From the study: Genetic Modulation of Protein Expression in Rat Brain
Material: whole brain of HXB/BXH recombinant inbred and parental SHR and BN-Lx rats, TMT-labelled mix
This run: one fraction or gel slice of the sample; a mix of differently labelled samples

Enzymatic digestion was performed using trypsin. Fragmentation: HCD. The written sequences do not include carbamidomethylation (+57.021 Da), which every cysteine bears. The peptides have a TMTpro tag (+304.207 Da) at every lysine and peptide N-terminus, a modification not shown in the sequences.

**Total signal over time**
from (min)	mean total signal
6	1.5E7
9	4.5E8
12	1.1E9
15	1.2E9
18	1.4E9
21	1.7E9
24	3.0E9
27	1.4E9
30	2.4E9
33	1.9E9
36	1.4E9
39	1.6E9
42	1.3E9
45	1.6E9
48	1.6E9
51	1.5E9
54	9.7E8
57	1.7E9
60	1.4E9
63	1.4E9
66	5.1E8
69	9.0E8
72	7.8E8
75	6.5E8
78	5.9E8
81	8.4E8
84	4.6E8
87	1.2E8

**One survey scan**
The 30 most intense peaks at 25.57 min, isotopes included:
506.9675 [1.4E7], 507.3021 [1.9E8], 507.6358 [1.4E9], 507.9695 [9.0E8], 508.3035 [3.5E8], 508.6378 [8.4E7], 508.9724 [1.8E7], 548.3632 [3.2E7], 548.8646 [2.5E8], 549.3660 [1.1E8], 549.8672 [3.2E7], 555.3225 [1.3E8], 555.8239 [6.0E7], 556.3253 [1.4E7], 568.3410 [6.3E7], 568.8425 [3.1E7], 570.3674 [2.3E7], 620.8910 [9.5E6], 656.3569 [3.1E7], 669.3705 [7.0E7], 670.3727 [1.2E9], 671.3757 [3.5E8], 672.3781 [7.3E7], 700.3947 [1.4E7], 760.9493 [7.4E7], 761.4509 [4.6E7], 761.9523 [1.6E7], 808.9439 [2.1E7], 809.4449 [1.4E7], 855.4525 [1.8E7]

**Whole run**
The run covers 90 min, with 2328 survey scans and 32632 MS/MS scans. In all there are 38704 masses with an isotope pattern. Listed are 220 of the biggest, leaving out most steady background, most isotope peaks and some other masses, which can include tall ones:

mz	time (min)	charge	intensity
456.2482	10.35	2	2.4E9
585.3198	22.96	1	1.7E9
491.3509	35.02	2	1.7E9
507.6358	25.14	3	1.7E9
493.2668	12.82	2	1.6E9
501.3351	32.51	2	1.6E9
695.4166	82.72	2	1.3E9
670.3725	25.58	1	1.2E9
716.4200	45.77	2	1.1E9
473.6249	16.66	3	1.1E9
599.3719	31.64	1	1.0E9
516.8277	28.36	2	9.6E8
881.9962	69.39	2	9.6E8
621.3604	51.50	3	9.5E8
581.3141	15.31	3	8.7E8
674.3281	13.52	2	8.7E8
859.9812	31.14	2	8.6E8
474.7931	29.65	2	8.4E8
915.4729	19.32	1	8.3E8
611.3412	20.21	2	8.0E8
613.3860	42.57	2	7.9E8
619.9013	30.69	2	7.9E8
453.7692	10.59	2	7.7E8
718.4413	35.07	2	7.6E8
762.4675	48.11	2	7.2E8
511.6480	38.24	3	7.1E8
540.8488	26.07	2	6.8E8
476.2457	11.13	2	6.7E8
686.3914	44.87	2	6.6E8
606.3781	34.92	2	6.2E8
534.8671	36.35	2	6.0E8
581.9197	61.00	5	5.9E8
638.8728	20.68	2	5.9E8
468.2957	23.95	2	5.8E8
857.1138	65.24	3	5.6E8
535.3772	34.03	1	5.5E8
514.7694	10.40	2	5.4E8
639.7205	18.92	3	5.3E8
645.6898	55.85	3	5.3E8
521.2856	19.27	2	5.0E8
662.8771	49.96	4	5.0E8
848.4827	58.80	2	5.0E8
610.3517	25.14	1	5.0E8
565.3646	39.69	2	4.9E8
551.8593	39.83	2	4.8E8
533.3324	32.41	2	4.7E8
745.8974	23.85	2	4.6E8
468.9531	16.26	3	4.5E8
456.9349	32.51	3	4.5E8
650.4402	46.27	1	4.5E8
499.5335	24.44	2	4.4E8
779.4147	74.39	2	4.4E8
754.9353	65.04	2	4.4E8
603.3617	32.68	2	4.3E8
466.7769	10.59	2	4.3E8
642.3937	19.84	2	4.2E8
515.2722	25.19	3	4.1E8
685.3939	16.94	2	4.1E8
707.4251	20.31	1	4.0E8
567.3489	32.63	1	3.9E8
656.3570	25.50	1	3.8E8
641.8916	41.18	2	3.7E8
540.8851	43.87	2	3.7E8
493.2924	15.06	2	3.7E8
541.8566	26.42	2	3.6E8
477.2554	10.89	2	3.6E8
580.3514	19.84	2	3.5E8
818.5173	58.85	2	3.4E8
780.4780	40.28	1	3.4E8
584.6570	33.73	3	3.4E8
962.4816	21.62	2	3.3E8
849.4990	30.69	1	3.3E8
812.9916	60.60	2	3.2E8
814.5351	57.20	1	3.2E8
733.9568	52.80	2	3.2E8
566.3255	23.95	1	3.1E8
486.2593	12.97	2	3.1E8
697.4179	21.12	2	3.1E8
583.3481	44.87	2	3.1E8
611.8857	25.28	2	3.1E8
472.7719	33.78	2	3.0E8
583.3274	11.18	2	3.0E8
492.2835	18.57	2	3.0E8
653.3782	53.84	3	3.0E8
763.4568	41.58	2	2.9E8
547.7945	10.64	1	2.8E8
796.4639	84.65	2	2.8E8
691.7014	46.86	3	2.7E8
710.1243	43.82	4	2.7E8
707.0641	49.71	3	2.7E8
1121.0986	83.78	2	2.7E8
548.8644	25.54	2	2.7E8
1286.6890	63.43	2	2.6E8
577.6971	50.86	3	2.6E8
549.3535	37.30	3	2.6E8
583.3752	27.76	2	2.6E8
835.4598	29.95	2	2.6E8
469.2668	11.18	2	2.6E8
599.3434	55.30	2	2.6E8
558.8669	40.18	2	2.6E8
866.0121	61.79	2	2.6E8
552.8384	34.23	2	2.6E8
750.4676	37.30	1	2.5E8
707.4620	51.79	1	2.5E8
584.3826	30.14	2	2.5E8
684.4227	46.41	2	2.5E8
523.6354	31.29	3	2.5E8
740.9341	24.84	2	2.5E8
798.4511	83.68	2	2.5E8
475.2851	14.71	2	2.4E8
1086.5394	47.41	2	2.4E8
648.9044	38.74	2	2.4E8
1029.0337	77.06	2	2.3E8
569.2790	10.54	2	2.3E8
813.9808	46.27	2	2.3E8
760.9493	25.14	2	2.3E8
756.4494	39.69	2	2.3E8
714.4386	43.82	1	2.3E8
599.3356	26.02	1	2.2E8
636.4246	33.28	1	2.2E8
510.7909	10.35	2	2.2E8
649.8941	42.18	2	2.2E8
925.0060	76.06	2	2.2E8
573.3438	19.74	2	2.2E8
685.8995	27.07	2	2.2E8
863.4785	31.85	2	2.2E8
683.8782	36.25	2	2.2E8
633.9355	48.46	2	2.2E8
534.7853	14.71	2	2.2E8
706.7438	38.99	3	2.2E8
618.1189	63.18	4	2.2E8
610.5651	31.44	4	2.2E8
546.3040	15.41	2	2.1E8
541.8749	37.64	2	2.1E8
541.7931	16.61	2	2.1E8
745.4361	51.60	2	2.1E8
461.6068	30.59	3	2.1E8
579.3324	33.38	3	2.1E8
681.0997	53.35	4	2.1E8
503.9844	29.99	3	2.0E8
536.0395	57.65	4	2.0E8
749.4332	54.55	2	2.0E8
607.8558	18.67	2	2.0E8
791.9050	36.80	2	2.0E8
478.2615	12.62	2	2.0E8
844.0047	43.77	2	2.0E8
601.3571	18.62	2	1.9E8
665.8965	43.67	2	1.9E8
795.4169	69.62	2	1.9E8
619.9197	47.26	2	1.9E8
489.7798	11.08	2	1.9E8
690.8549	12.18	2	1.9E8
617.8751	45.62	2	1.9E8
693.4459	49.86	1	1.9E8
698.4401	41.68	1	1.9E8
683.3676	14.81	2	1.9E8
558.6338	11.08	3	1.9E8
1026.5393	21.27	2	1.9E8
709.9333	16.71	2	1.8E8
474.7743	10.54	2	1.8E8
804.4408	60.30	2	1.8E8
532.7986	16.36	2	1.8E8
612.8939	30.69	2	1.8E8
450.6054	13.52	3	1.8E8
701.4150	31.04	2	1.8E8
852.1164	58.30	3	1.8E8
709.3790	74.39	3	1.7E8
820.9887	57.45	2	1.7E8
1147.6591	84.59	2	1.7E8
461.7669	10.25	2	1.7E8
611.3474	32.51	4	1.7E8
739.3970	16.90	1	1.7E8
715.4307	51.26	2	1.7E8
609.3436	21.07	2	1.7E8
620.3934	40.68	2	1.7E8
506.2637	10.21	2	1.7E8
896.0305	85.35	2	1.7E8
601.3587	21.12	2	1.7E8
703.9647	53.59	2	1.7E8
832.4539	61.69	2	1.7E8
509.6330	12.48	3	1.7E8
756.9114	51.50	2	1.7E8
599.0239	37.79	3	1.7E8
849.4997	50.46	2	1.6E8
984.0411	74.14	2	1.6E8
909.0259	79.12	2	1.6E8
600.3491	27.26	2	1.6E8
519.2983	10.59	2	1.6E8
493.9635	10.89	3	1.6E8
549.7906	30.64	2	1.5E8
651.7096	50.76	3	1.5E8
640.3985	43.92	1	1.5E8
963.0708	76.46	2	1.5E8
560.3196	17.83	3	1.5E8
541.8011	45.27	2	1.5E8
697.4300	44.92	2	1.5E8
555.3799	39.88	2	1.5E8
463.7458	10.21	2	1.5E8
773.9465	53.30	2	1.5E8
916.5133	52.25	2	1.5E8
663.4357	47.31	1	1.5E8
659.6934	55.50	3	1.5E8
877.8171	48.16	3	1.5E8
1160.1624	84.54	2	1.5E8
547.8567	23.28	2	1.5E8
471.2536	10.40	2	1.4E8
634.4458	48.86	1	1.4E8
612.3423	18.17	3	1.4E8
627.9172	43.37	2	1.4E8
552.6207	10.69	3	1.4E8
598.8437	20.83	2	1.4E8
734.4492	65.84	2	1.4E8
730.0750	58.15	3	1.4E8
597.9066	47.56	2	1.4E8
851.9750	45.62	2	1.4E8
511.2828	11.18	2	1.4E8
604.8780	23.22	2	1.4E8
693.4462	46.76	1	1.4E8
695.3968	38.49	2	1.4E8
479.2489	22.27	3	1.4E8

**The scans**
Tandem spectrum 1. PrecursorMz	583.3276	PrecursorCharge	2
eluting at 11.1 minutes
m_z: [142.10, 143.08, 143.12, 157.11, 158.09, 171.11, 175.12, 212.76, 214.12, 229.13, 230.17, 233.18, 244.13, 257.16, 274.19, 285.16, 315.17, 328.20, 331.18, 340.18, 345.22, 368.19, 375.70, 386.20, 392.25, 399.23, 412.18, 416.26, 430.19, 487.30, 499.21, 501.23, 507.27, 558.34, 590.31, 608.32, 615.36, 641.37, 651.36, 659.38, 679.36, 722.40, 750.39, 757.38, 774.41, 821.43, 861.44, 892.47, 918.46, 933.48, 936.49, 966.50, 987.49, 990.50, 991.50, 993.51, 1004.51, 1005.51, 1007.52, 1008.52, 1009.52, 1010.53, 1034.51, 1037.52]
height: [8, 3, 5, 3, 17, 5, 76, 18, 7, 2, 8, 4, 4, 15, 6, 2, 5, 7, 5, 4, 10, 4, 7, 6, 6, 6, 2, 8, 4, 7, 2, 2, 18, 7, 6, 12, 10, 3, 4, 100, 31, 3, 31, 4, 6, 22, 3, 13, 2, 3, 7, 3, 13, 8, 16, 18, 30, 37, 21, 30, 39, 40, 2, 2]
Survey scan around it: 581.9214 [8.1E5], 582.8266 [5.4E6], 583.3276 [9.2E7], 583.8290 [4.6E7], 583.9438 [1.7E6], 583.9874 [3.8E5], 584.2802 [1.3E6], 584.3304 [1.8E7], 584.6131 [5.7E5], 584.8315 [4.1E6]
Top hit: SDTAAAAVR [0.99]
Annotation:
143.08	int AA
143.12	int AV-CO
157.11	y1-H2O+
158.09	y1-NH3+
171.11	int AV
175.12	y1+
214.12	int AAA
244.13	int TAA
257.16	y2-NH3+
274.19	y2+
285.16	int AAAA
315.17	int TAAA
328.20	y3-NH3+
345.22	y3+
392.25	b1+
399.23	y4-NH3+
416.26	y4+
487.30	y5+
507.27	b2+
558.34	y6+
590.31	b3-H2O+
608.32	b3+
641.37	y7-H2O+
651.36	a4+
659.38	y7+
679.36	b4+
722.40	a5+
750.39	b5+
757.38	y8-NH3+
774.41	y8+
821.43	b6+
892.47	b7+

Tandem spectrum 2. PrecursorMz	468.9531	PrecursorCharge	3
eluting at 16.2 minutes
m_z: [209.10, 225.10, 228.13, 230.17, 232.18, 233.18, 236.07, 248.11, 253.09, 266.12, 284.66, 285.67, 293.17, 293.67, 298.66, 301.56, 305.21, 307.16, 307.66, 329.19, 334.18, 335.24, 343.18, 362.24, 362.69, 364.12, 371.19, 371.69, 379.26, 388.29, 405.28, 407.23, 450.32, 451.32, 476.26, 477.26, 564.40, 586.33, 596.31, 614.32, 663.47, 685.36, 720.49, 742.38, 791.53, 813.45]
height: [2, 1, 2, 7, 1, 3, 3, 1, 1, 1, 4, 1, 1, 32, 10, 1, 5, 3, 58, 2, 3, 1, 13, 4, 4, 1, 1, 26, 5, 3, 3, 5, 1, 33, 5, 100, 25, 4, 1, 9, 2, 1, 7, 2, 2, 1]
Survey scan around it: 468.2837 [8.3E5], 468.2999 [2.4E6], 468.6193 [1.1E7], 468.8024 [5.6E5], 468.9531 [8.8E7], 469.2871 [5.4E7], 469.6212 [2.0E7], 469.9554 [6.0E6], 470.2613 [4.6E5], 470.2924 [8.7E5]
Top hit: GDHAGVLK [0.99]
Annotation:
209.10	int HA
225.10	int DH-CO
228.13	int AGV
253.09	int DH
266.12	int HAG
298.66	b3-H2O++
305.21	cleaved tag
307.66	b3++
334.18	b4-H2O++
343.18	b4++
362.24	b1+
362.69	b5-H2O++
371.69	b5++
451.32	y1+
477.26	b2+
564.40	y2+
586.33	a3+
596.31	b3-H2O+
614.32	b3+
663.47	y3+
685.36	b4+
720.49	y4+
742.38	b5+
791.53	y5+

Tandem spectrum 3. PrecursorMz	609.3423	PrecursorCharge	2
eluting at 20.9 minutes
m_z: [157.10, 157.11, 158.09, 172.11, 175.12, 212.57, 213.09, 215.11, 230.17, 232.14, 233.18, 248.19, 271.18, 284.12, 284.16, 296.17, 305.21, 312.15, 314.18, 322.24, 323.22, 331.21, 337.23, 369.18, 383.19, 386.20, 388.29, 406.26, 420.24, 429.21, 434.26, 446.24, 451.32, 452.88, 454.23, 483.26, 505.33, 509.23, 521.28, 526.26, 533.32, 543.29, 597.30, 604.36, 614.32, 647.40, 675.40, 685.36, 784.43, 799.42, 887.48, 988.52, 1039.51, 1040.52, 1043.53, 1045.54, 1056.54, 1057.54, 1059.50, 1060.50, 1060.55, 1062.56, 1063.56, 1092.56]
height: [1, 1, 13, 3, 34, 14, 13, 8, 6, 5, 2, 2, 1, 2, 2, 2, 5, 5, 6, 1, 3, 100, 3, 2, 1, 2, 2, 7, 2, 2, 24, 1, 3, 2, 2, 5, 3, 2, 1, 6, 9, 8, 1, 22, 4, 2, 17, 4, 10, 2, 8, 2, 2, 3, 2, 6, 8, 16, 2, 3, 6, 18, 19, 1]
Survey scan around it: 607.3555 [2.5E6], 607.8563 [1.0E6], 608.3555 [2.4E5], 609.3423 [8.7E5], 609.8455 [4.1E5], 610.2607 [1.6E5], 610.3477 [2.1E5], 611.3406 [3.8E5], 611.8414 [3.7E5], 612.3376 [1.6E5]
Top hit: EVAAPDVGR [0.99]
Annotation:
157.10	int VG
157.11	y1-H2O+
158.09	y1-NH3+
175.12	y1+
213.09	int PD
215.11	y2-NH3+
232.14	y2+
284.12	int APD
305.21	cleaved tag
312.15	int PDV
314.18	y3-NH3+
331.21	y3+
369.18	int PDVG
383.19	int APDV
406.26	a1+
429.21	y4-NH3+
434.26	b1+
446.24	y4+
505.33	a2+
526.26	y5-NH3+
533.32	b2+
543.29	y5+
597.30	y6-NH3+
604.36	b3+
614.32	y6+
647.40	a4+
675.40	b4+
685.36	y7+
784.43	y8+
887.48	b6+

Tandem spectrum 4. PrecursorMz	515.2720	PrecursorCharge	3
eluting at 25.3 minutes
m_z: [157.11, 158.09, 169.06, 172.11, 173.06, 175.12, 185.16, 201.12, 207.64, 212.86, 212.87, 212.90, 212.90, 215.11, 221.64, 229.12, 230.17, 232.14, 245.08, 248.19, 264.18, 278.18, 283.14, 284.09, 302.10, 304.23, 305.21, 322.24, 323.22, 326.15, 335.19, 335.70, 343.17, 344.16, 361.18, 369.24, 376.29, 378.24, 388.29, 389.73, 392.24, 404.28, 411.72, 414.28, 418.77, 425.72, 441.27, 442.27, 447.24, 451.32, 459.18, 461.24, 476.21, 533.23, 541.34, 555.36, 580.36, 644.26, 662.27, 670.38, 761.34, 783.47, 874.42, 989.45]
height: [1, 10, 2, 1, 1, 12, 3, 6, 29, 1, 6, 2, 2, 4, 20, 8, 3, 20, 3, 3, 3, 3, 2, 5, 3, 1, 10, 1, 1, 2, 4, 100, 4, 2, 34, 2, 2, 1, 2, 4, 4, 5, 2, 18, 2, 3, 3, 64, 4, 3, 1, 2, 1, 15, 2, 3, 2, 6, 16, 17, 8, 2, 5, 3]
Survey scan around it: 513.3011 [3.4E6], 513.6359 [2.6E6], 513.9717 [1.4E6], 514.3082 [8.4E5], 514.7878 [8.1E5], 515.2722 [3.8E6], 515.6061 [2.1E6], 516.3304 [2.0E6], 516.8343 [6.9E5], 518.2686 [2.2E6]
Top hit: HIDLVEGDEGR [0.99]
Annotation:
157.11	y1-H2O+
158.09	y1-NH3+
173.06	int GD
175.12	y1+
201.12	int ID-CO
215.11	y2-NH3+
221.64	b1++
229.12	int ID
232.14	y2+
245.08	int DE
278.18	b2++
284.09	int EGD-H2O
302.10	int EGD
305.21	cleaved tag
335.70	b3++
343.17	y3-H2O+
344.16	y3-NH3+
361.18	y3+
392.24	b4++
414.28	a1+
441.27	int IDLV
442.27	b1+
459.18	y4-NH3+
476.21	y4+
533.23	y5+
555.36	b2+
644.26	y6-H2O+
662.27	y6+
670.38	b3+
761.34	y7+
783.47	b4+
874.42	y8+
989.45	y9+

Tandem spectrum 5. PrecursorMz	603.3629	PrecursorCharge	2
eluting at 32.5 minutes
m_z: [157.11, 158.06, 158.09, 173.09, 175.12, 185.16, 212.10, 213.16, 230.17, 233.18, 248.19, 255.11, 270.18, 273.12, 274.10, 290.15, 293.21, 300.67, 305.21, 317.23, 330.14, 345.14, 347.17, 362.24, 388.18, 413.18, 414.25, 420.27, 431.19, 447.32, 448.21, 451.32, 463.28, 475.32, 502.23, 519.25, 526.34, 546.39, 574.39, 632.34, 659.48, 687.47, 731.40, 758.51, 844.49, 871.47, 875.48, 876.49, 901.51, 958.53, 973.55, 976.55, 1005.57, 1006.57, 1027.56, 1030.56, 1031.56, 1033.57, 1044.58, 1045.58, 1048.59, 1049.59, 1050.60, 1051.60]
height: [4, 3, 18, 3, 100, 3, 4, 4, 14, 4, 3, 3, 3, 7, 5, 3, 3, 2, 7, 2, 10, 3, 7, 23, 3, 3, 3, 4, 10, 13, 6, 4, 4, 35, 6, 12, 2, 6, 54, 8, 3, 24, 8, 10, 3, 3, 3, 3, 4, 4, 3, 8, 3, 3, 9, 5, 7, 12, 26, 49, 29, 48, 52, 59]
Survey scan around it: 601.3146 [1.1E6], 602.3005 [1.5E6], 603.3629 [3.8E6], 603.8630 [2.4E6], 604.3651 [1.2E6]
Top hit: GIVIATGDR [0.99]
Annotation:
157.11	y1-H2O+
158.09	y1-NH3+
173.09	int AT
175.12	y1+
185.16	int IV-CO
213.16	int IV
273.12	y2-NH3+
274.10	int TGD
290.15	y2+
305.21	cleaved tag
330.14	y3-NH3+
345.14	int ATGD
347.17	y3+
362.24	b1+
431.19	y4-NH3+
447.32	a2+
448.21	y4+
475.32	b2+
502.23	y5-NH3+
519.25	y5+
546.39	a3+
574.39	b3+
632.34	y6+
659.48	a4+
687.47	b4+
731.40	y7+
758.51	b5+
844.49	y8+

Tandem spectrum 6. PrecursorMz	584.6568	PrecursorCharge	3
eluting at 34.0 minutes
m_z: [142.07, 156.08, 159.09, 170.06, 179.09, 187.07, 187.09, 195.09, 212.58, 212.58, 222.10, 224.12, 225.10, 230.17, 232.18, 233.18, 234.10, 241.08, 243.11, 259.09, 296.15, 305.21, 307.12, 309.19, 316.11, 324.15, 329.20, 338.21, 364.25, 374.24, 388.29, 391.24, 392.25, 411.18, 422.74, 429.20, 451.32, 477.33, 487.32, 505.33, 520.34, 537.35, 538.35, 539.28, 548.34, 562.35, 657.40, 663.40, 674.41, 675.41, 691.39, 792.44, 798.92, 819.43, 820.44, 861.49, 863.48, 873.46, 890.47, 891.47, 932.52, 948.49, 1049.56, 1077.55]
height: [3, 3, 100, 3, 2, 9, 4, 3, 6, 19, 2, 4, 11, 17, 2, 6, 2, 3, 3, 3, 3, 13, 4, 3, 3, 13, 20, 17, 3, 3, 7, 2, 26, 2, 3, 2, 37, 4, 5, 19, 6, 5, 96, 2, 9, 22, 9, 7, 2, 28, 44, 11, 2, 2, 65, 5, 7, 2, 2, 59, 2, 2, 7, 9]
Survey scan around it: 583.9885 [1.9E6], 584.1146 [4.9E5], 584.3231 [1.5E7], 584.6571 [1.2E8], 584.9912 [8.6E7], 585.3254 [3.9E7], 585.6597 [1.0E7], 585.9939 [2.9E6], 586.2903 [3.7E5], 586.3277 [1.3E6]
Top hit: SLGEEAWHSK [0.99]
Annotation:
159.09	W immonium
187.07	int GE
225.10	int HS
241.08	int EE-H2O
259.09	int EE
296.15	int WH-CO
305.21	cleaved tag
316.11	int GEE
324.15	int WH
329.20	y3-H2O++
338.21	y3++
364.25	a1+
392.25	b1+
411.18	int WHS
422.74	y4-NH3++
429.20	int LGEE
451.32	y1+
477.33	a2+
487.32	b2-H2O+
505.33	b2+
520.34	y2-H2O+
538.35	y2+
562.35	b3+
657.40	y3-H2O+
663.40	a4+
675.41	y3+
691.39	b4+
792.44	a5+
820.44	b5+
861.49	y4+
863.48	a6+
873.46	b6-H2O+
891.47	b6+
932.52	y5+
1049.56	a7+
1077.55	b7+

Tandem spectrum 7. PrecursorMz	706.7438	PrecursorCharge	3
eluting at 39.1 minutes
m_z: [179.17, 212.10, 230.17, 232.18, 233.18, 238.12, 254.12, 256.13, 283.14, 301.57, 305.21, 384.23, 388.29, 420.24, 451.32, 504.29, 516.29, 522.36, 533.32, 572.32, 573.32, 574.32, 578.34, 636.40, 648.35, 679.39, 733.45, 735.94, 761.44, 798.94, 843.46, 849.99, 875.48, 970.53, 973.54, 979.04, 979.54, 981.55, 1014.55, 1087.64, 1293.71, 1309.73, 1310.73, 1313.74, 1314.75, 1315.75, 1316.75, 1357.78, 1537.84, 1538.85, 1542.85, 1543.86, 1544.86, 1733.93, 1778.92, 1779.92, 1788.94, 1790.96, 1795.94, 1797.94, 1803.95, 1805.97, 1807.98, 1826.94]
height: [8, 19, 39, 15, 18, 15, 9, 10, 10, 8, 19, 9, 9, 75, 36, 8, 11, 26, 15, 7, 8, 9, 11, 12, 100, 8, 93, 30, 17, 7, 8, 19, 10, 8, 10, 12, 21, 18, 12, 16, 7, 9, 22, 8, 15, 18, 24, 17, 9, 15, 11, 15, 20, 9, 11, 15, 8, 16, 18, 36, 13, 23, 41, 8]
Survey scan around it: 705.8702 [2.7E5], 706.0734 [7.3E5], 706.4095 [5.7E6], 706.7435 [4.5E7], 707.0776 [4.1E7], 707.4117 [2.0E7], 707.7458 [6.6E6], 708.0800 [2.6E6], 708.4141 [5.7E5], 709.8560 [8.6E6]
Top hit: DLDINRPGTVPNAK [0.99]
Annotation:
212.10	int PN
238.12	int PGT-H2O
256.13	int PGT
283.14	int PNA
305.21	cleaved tag
384.23	int INR
420.24	b1+
451.32	y1+
516.29	b6++
522.36	y2+
533.32	b2+
636.40	y3+
648.35	b3+
679.39	y10++
733.45	y4+
735.94	y11++
761.44	b4+
798.94	b12++
849.99	y13++
875.48	b5+
1014.55	b6-NH3+
1087.64	y8+
1357.78	y10+

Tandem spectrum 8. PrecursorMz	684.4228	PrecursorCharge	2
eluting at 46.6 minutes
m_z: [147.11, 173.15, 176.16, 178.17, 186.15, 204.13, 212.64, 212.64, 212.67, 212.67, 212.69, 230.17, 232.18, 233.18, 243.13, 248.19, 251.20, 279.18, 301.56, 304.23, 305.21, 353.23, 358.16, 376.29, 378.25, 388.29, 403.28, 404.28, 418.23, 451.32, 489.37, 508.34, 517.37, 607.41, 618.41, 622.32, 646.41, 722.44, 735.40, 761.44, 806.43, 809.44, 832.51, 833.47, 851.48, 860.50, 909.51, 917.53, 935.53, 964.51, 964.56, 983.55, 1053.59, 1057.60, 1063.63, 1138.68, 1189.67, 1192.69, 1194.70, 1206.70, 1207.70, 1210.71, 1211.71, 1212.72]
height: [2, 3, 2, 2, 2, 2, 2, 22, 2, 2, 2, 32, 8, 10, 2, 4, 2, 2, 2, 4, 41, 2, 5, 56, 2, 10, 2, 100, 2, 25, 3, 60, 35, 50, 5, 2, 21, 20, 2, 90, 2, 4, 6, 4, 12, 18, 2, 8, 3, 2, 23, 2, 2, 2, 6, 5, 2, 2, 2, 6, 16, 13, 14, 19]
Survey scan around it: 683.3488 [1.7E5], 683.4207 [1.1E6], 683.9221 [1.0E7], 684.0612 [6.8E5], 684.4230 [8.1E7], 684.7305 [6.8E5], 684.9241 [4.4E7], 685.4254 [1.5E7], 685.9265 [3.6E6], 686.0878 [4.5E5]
Top hit: VLEDVGK [0.99]
Annotation:
243.13	int LE
305.21	cleaved tag
358.16	int LED
376.29	a1+
404.28	b1+
451.32	y1+
489.37	a2+
508.34	y2+
517.37	b2+
607.41	y3+
618.41	a3+
646.41	b3+
722.44	y4+
761.44	b4+
832.51	a5+
833.47	y5-H2O+
851.48	y5+
860.50	b5+
917.53	b6+
964.56	y6+

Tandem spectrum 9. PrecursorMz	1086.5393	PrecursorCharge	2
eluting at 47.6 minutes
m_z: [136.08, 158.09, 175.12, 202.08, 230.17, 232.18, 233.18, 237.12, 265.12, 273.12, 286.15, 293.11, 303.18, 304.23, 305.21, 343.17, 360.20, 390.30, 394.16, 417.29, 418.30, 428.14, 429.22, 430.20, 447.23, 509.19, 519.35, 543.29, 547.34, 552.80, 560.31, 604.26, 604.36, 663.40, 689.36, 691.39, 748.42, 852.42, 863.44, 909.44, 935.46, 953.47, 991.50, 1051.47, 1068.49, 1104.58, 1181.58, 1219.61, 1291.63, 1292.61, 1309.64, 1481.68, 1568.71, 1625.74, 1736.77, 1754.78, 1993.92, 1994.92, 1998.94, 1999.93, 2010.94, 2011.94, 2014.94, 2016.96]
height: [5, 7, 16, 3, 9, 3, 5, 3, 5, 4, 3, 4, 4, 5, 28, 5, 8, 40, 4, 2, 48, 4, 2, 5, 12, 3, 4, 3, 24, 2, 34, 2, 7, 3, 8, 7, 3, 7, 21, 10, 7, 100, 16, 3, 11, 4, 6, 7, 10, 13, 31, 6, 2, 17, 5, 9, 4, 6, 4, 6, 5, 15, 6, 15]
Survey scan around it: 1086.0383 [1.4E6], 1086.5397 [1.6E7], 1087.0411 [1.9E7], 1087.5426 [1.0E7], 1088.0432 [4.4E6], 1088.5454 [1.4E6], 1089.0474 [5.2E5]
Top hit: IEGSGDQIDTYELSGGAR [0.99]
Annotation:
136.08	Y immonium
158.09	y1-NH3+
175.12	y1+
202.08	int GSG
237.12	int TY-CO
265.12	int TY
273.12	int SGGA
286.15	y3-NH3+
293.11	int YE
303.18	y3+
305.21	cleaved tag
343.17	y4-NH3+
360.20	y4+
390.30	a1+
394.16	int TYE
418.30	b1+
429.22	y5-H2O+
430.20	y5-NH3+
447.23	y5+
509.19	int DTYE
519.35	a2+
543.29	y6-NH3+
547.34	b2+
560.31	y6+
604.36	b3+
663.40	a4+
689.36	y7+
691.39	b4+
748.42	b5+
852.42	y8+
863.44	b6+
935.46	y9-H2O+
953.47	y9+
991.50	b7+
1051.47	y10-NH3+
1068.49	y10+
1104.58	b8+
1181.58	y11+
1219.61	b9+
1291.63	y12-H2O+
1292.61	y12-NH3+
1309.64	y12+
1481.68	y14+
1568.71	y15+
1625.74	y16+
1736.77	y17-H2O+
1754.78	y17+

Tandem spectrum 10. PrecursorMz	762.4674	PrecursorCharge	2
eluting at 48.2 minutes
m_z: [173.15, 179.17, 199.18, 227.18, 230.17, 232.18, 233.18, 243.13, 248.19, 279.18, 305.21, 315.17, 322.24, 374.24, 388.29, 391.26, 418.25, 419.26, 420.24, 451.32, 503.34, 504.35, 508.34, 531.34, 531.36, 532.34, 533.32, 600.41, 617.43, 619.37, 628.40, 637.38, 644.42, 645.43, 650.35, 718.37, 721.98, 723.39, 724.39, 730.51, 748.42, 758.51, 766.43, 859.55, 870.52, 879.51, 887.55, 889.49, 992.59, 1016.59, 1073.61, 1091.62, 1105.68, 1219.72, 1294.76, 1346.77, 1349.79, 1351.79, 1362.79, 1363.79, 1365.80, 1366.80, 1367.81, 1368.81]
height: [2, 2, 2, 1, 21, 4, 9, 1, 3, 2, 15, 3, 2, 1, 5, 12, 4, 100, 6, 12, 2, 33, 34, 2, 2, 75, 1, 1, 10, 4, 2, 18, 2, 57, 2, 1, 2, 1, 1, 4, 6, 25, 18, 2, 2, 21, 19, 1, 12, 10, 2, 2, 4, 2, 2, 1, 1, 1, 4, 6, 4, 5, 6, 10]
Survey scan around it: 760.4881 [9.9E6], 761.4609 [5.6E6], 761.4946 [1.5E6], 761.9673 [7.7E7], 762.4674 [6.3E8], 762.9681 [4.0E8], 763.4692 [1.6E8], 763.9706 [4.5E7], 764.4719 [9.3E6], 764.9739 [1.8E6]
Top hit: NIILEEGK [0.99]
Annotation:
199.18	int II-CO
227.18	int II
243.13	int LE
305.21	cleaved tag
391.26	a1+
419.26	b1+
451.32	y1+
504.35	a2+
508.34	y2+
532.34	b2+
617.43	a3+
619.37	y3-H2O+
628.40	b3-NH3+
637.38	y3+
645.43	b3+
730.51	a4+
748.42	y4-H2O+
758.51	b4+
766.43	y4+
859.55	a5+
870.52	b5-NH3+
879.51	y5+
887.55	b5+
992.59	y6+
1016.59	b6+
1073.61	b7+
1105.68	y7+

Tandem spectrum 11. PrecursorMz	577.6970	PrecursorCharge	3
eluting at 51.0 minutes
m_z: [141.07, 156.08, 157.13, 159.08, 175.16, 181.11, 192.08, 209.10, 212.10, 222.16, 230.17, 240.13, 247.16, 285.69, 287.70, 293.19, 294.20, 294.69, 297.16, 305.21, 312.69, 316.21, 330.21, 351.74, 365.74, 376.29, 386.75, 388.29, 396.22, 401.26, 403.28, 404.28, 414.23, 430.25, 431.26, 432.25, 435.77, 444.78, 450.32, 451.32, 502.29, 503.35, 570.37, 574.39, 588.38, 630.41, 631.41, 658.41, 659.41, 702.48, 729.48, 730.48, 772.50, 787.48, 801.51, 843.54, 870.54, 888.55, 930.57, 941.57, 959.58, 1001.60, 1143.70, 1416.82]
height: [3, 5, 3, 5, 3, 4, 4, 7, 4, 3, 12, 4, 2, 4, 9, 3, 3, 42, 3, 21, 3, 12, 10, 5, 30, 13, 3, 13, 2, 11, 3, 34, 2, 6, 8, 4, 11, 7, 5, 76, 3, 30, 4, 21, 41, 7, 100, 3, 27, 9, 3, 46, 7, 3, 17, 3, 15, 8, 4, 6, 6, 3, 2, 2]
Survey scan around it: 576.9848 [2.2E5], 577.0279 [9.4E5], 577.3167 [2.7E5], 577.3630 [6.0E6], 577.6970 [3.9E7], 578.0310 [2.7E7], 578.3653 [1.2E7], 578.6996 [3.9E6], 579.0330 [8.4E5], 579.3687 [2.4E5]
Top hit: VVAGVASALAHK [0.99]
Annotation:
141.07	int AS-H2O
159.08	int AS
181.11	int AH-CO
209.10	int AH
294.69	y2++
305.21	cleaved tag
330.21	y3++
376.29	a1+
386.75	y4++
404.28	b1+
451.32	y1+
503.35	b2+
570.37	y2-H2O+
574.39	b3+
588.38	y2+
631.41	b4+
659.41	y3+
702.48	a5+
730.48	b5+
772.50	y4+
801.51	b6+
843.54	y5+
870.54	b7-H2O+
888.55	b7+
930.57	y6+
941.57	b8-H2O+
959.58	b8+
1001.60	y7+
1143.70	b10+

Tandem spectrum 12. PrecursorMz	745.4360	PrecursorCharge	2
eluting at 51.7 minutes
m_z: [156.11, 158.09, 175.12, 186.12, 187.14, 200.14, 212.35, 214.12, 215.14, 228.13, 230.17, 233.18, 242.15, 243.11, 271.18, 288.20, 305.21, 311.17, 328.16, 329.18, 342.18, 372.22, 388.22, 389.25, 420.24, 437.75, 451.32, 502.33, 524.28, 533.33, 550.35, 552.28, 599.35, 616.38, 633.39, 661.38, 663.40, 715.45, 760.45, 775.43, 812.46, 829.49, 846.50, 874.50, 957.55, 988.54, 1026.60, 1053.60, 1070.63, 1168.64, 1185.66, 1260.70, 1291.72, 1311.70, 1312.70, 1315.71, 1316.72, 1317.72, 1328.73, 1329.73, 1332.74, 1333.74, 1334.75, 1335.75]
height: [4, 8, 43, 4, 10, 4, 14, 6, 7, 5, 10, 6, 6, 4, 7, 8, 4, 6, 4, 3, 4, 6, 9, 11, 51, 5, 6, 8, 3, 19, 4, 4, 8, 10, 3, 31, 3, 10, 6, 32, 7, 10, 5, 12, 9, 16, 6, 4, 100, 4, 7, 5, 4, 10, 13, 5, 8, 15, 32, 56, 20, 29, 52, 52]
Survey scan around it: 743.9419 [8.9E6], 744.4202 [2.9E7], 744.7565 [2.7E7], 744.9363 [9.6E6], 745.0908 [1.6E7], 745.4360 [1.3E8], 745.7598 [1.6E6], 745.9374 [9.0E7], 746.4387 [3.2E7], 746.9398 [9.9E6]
Top hit: DLQNVNITLR [0.99]
Annotation:
158.09	y1-NH3+
175.12	y1+
186.12	int NV-CO
187.14	int IT-CO
200.14	int NI-CO
214.12	int NV
215.14	int IT
228.13	int NI
242.15	int LQ
243.11	int QN
271.18	y2-NH3+
288.20	y2+
305.21	cleaved tag
311.17	int NIT-H2O
328.16	int NVN
329.18	int NIT
342.18	int QNV
372.22	y3-NH3+
389.25	y3+
420.24	b1+
502.33	y4+
533.33	b2+
599.35	y5-NH3+
616.38	y5+
633.39	a3+
661.38	b3+
715.45	y6+
775.43	b4+
812.46	y7-NH3+
829.49	y7+
846.50	a5+
874.50	b5+
957.55	y8+
988.54	b6+
1053.60	y9-NH3+
1070.63	y9+

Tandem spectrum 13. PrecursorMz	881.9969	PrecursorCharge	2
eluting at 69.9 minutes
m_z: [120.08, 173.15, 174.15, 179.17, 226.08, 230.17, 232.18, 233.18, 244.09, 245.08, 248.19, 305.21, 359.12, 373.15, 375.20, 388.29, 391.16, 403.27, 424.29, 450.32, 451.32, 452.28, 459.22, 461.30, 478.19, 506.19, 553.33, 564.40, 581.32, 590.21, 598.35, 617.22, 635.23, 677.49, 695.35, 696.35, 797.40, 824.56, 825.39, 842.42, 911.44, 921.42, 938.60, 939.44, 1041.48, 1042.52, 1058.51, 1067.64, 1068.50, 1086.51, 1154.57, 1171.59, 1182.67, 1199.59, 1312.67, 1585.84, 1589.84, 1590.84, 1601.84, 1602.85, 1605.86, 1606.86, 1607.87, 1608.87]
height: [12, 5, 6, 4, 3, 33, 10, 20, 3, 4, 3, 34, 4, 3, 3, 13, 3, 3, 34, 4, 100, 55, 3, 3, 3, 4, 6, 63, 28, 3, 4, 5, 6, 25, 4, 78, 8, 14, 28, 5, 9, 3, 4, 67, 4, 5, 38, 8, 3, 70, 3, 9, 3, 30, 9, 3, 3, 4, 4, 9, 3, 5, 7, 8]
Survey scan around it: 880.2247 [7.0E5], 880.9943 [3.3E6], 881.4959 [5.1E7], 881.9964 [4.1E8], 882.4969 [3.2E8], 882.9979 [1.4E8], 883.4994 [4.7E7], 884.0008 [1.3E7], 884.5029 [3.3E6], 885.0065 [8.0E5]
Top hit: FEDENFILK [0.99]
Annotation:
120.08	F immonium
226.08	int EN-H2O
244.09	int EN
245.08	int ED
305.21	cleaved tag
359.12	int DEN
373.15	int ENF-H2O
375.20	int NFI
391.16	int ENF
424.29	a1+
451.32	y1+
452.28	b1+
506.19	int DENF
553.33	a2+
564.40	y2+
581.32	b2+
677.49	y3+
696.35	b3+
797.40	a4+
824.56	y4+
825.39	b4+
911.44	a5+
921.42	b5-H2O+
938.60	y5+
939.44	b5+
1058.51	a6+
1067.64	y6+
1068.50	b6-H2O+
1086.51	b6+
1171.59	a7+
1182.67	y7+
1199.59	b7+
1312.67	b8+

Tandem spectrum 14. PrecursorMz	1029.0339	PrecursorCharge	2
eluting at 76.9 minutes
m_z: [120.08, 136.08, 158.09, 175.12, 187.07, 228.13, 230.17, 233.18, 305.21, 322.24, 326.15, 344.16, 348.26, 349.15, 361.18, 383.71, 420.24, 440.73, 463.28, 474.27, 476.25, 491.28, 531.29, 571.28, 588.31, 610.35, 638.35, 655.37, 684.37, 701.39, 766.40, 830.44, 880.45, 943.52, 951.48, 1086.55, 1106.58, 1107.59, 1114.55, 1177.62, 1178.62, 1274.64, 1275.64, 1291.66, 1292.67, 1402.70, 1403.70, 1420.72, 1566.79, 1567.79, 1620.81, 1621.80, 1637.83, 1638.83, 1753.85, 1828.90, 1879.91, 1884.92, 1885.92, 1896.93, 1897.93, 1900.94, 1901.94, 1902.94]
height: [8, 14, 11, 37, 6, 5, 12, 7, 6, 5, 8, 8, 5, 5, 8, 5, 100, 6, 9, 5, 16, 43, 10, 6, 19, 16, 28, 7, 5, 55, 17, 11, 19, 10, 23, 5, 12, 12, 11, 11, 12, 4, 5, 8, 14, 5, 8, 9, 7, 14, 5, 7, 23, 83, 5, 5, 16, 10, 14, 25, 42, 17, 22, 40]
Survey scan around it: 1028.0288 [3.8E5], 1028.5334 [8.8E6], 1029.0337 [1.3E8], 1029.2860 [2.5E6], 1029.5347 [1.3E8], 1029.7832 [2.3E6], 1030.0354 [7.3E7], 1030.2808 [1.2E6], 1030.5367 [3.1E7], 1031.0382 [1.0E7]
Top hit: DAFQNAYLELGGLGER [0.99]
Annotation:
120.08	F immonium
136.08	Y immonium
158.09	y1-NH3+
175.12	y1+
187.07	int GE
228.13	int LGG
305.21	cleaved tag
344.16	y3-NH3+
349.15	int NAY
361.18	y3+
420.24	b1+
463.28	a2+
474.27	y4+
491.28	b2+
531.29	y5+
571.28	y6-NH3+
588.31	y6+
610.35	a3+
638.35	b3+
684.37	y7-NH3+
701.39	y7+
766.40	b4+
830.44	y8+
880.45	b5+
943.52	y9+
951.48	b6+
1086.55	a7+
1106.58	y10+
1107.59	y10+ isotope
1114.55	b7+
1177.62	y11+
1178.62	y11+ isotope
1274.64	y12-NH3+
1275.64	y12-NH3+ isotope
1291.66	y12+
1402.70	y13-NH3+
1403.70	y13-NH3+ isotope
1566.79	y14+
1620.81	y15-NH3+
1621.80	y15-NH3+ isotope
1637.83	y15+

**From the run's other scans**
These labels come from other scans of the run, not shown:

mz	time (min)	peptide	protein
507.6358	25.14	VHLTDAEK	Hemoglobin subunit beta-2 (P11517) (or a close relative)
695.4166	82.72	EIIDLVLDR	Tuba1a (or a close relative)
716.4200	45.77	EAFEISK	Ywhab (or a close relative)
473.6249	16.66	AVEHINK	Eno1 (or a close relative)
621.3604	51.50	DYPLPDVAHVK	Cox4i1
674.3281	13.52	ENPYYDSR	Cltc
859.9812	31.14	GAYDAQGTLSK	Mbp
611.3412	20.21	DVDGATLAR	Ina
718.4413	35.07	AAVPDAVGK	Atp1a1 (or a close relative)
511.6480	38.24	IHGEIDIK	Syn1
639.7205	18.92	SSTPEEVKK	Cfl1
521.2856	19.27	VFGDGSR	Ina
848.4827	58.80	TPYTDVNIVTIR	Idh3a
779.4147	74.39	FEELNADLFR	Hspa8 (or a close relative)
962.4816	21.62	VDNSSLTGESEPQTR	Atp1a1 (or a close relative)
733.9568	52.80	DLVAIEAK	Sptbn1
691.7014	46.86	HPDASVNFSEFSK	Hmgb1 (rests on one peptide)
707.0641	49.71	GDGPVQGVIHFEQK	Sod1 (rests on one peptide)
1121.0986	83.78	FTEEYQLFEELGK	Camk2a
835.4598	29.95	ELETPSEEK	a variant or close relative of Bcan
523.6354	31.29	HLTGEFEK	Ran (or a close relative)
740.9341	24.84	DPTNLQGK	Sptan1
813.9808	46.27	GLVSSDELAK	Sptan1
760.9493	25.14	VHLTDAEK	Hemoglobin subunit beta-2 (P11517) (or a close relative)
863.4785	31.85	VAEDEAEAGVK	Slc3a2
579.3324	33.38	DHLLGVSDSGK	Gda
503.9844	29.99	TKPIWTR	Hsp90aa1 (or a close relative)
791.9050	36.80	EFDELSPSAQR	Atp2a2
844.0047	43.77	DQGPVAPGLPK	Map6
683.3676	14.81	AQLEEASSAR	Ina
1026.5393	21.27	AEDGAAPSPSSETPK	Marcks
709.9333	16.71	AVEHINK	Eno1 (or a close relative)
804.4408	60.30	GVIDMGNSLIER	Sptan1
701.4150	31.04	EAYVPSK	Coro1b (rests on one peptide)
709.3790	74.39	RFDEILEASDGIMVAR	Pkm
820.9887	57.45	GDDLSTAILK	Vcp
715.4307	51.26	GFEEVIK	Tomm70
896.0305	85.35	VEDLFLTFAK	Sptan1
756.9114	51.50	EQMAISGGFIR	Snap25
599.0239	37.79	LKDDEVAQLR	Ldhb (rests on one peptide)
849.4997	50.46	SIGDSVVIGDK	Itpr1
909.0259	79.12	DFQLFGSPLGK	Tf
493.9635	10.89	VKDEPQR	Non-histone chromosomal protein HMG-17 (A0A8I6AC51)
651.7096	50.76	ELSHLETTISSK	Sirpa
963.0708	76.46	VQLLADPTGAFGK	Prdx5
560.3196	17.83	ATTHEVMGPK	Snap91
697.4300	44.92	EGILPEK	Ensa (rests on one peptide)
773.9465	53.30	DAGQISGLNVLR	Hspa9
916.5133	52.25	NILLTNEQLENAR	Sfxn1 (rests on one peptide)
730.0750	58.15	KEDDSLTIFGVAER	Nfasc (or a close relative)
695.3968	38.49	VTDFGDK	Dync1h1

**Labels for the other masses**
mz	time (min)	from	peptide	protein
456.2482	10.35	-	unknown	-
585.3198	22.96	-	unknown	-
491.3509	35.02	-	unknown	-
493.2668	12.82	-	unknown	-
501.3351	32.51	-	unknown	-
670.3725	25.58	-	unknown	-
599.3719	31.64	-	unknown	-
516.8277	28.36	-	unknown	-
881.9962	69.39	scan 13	FEDENFILK	Ppia
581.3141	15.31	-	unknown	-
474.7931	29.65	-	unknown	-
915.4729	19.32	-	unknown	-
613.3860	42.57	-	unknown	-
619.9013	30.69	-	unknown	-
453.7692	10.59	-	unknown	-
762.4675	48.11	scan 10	NIILEEGK	Cfl1
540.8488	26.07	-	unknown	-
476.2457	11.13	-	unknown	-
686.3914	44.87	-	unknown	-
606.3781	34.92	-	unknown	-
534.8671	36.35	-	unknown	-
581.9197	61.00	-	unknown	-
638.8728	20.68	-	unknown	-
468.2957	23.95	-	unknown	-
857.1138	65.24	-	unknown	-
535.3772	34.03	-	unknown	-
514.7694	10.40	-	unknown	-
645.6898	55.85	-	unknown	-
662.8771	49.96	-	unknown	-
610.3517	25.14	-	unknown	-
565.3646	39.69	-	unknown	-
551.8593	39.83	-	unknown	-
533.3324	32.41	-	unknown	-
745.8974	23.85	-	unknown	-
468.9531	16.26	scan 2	GDHAGVLK	Fscn1
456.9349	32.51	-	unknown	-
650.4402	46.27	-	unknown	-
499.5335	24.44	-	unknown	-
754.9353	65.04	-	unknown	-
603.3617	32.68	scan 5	GIVIATGDR	Atp1a2
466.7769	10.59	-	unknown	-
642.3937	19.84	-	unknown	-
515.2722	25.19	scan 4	HIDLVEGDEGR	Hk1
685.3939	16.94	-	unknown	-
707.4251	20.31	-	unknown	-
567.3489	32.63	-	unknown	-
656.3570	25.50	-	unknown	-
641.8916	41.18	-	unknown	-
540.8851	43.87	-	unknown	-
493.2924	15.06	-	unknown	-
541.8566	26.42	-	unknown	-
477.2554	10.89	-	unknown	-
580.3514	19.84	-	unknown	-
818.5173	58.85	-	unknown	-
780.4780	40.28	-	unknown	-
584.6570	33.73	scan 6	SLGEEAWHSK	Ncam1
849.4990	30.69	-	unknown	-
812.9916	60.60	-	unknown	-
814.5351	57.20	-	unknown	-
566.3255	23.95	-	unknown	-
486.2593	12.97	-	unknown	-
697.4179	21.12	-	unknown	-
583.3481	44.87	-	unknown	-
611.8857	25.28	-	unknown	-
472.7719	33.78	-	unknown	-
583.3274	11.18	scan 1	SDTAAAAVR	Uba1
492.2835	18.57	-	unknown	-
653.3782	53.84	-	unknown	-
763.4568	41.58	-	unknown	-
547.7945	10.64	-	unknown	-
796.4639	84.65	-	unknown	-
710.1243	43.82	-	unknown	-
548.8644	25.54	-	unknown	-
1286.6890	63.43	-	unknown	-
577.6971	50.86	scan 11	VVAGVASALAHK	Hemoglobin subunit beta-2 (P11517) (or a close relative)
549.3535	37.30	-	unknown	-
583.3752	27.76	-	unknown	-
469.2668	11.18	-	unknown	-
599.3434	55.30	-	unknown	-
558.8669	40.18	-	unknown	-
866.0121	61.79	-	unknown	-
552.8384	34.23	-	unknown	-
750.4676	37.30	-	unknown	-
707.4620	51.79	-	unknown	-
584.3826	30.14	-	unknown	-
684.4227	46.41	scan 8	VLEDVGK	Pacsin1
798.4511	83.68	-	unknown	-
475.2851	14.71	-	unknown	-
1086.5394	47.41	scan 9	IEGSGDQIDTYELSGGAR	Dnm1
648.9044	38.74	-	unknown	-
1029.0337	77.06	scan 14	DAFQNAYLELGGLGER	Atp1a1
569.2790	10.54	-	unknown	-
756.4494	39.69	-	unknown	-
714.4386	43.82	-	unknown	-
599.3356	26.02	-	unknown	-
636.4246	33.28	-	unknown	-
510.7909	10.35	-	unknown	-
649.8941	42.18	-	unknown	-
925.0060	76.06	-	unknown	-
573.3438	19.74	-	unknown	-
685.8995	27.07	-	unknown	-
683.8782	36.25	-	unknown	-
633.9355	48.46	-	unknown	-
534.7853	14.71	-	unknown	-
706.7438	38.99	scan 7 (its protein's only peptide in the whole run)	DLDINRPGTVPNAK	Ndrg4 (rests on one peptide)
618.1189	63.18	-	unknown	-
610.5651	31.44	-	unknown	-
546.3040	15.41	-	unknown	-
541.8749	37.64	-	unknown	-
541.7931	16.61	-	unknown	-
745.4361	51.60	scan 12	DLQNVNITLR	Phb1
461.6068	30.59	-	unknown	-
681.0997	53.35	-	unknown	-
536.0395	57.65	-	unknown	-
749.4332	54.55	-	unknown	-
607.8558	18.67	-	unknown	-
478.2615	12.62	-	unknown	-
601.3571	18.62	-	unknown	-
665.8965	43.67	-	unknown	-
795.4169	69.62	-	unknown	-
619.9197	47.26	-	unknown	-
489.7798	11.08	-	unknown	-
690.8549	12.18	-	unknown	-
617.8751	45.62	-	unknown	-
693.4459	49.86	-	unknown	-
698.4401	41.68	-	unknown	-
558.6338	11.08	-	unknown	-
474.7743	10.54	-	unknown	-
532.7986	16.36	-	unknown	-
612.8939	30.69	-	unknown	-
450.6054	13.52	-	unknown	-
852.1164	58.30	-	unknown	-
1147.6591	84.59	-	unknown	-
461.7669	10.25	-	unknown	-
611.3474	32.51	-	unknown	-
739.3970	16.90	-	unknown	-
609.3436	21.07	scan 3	EVAAPDVGR	Flot2
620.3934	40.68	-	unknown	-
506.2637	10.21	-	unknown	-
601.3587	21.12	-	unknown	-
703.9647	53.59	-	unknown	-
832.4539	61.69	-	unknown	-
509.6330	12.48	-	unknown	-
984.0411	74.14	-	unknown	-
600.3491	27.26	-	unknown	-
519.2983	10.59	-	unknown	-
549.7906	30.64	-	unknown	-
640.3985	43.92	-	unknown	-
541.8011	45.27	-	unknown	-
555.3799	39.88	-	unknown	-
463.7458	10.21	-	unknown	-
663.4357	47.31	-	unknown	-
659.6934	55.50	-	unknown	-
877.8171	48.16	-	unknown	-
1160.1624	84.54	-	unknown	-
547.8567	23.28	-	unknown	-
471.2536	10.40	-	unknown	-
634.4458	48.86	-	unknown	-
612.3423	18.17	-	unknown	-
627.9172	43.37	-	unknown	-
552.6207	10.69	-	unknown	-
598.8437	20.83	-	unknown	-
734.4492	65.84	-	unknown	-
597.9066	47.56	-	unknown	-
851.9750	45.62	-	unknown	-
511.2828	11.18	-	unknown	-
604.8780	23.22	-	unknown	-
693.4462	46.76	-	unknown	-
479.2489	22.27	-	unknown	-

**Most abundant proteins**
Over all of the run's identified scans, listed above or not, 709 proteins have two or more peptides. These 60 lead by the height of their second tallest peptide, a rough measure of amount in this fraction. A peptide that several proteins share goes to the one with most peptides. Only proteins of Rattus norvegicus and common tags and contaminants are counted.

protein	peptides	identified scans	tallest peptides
Cofilin-1 (Cfl1, P45592)	2	14	7.2E8 5.3E8
Alpha-internexin (Ina, P23565)	8	21	8.0E8 5.0E8 1.9E8
Sodium/potassium-transporting ATPase subunit alpha-1 (Atp1a1, P06685)	14	47	7.6E8 4.4E8 3.3E8
Hemoglobin subunit beta-2 (P11517) (or a close relative)	3	30	1.7E9 2.6E8 4.6E6
Spectrin alpha chain, non-erythrocytic 1 (Sptan1, P16086)	18	39	2.5E8 2.3E8 1.8E8
Ubiquitin-like modifier-activating enzyme 1 (Uba1, Q5U300)	7	10	3.0E8 2.1E8 5.0E7
Neuromodulin (Gap43, P07936)	4	12	1.3E8 1.2E8 1.9E7
Guanine deaminase (Gda, Q9WTT6)	5	13	2.1E8 1.1E8 9.8E7
Glial fibrillary acidic protein (Gfap, P47819)	6	18	1.2E8 1.0E8 2.4E7
Clathrin heavy chain 1 (Cltc, P11442)	7	13	8.7E8 9.5E7 1.5E7
Ras-related protein Rab-1A (Rab1A, Q6NYB7)	4	8	1.3E8 9.3E7 1.1E7
Heterogeneous nuclear ribonucleoprotein A1 (Hnrnpa1, P04256)	3	8	1.1E8 9.2E7 1.1E6
Tubulin alpha-1A chain (Tuba1a, P68370) (or a close relative)	15	51	1.3E9 8.3E7 4.3E7
Synapsin-1 (Syn1, P09951)	5	24	7.1E8 8.2E7 1.2E7
Myelin basic protein (Mbp, P02688)	4	64	8.6E8 7.3E7 2.7E7
Clathrin coat assembly protein AP180 (Snap91, Q05140)	4	12	1.5E8 7.1E7 1.1E7
Microtubule-associated protein 1A (Map1a, P34926)	8	25	8.4E7 6.8E7 3.8E7
Heat shock protein HSP 90-alpha (Hsp90aa1, P82995)	6	10	2.0E8 6.6E7 1.4E7
Large ribosomal subunit protein eL13 (Rpl13, P41123)	3	6	1.1E8 6.6E7 1.4E6
Amino acid transporter heavy chain SLC3A2 (Slc3a2, Q794F9)	3	8	2.2E8 6.5E7 2.3E6
Glutamate receptor 2 (Gria2, P19491)	3	8	1.0E9 6.4E7 2.8E6
Malate dehydrogenase, mitochondrial (Mdh2, P04636)	5	14	6.9E7 6.0E7 1.2E7
Ankyrin 2 (Ank2, F1M5N3)	10	14	8.5E7 5.8E7 1.9E7
Inositol 1,4,5-trisphosphate-gated calcium channel ITPR1 (Itpr1, P29994)	9	18	1.6E8 5.5E7 4.7E7
Protein bassoon (Bsn, O88778)	7	10	6.1E7 5.3E7 3.0E6
ADP/ATP translocase 2 (Slc25a5, Q09073)	6	15	6.2E7 5.2E7 3.2E7
Catenin alpha-2 (Ctnna2, A0ABK0LFY4)	6	9	1.3E8 5.2E7 1.0E7
Large ribosomal subunit protein uL2 (Rpl8, P62919)	2	6	1.4E8 5.2E7
Ras-related protein Rap-1b (Rap1b, Q62636)	2	6	1.3E8 5.2E7
Microtubule-associated protein 1B (Map1b, P15205)	3	8	1.1E8 5.1E7 7.2E5
Prelamin-A/C (Lmna, P48679)	4	9	7.5E7 5.0E7 5.0E6
Microtubule-associated protein 6 (Map6, Q63560)	7	15	2.0E8 4.8E7 2.9E7
Calcium/calmodulin-dependent protein kinase type II subunit alpha (Camk2a, P11275)	2	5	2.7E8 4.7E7
Peptidyl-prolyl cis-trans isomerase A (Ppia, P10111)	2	16	9.6E8 4.6E7
V-type proton ATPase subunit C 1 (Atp6v1c1, Q5FVI6)	2	3	7.5E7 4.4E7
Dynactin subunit 2 (Dctn2, Q6AYH5)	3	4	8.2E7 4.3E7 1.1E6
Fructose-bisphosphate aldolase A (Aldoa, P05065)	6	20	5.4E7 4.1E7 1.6E7
Tubulin beta-3 chain (Tubb3, Q4QRB4)	6	23	2.7E8 3.9E7 1.5E7
Sarcoplasmic/endoplasmic reticulum calcium ATPase 2 (Atp2a2, P11507)	6	17	2.0E8 3.9E7 1.6E7
Cullin-associated NEDD8-dissociated protein 1 (Cand1, P97536)	4	7	5.9E7 3.9E7 2.6E7
Dynactin subunit 1 (Dctn1, P28023)	5	9	5.9E7 3.8E7 2.3E7
Dmx-like 2 (Dmxl2, F1M3W5)	5	7	4.0E7 3.7E7 8.1E6
Myosin-10 (Myh10, Q9JLT0)	4	7	4.5E7 3.7E7 2.7E7
Calcium/calmodulin-dependent protein kinase type II subunit beta (Camk2b, P08413)	4	10	6.3E7 3.6E7 2.4E7
Neurofilament light polypeptide (Nefl, P19527)	5	12	1.1E8 3.4E7 1.1E7
Unconventional myosin-Va (Myo5a, Q9QYF3)	4	9	5.7E7 3.4E7 1.9E6
Tubulin beta-5 chain (Tubb5, P69897) (or a close relative)	3	9	5.9E7 3.4E7 1.7E7
Dynamin-1 (Dnm1, P21575)	4	19	2.4E8 3.3E7 6.0E5
14-3-3 protein beta/alpha (Ywhab, P35213)	3	17	1.1E9 3.3E7 2.5E7
Rab3 GTPase-activating protein non-catalytic subunit (Rab3gap2, Q5U1Z0)	2	3	8.1E7 3.3E7
Cytoplasmic dynein 1 heavy chain 1 (Dync1h1, P38650)	16	30	1.4E8 3.2E7 1.7E7
Hexokinase-1 (Hk1, P05708)	10	25	4.1E8 3.2E7 2.6E7
Plectin (Plec, P30427)	8	13	3.9E7 3.1E7 2.0E7
Synaptosomal-associated protein 25 (Snap25, P60881)	2	9	1.7E8 3.0E7
Dual specificity calcium/calmodulin-dependent 3',5'-cyclic nucleotide phosphodiesterase 1B (Pde1b, Q01066)	2	3	6.3E7 3.0E7
Pyruvate carboxylase, mitochondrial (Pc, P52873)	4	10	9.1E7 2.9E7 1.2E7
Sodium/potassium-transporting ATPase subunit alpha-2 (Atp1a2, P06686)	4	11	4.3E8 2.7E7 1.2E7
Rho-associated protein kinase 2 (Rock2, Q62868)	4	7	3.9E7 2.7E7 8.8E6
SRC kinase signaling inhibitor 1 (Srcin1, Q9QXY2)	6	13	4.0E7 2.6E7 1.3E7
C-terminal-binding protein 1 (Ctbp1, Q9Z2F5)	2	3	2.8E7 2.6E7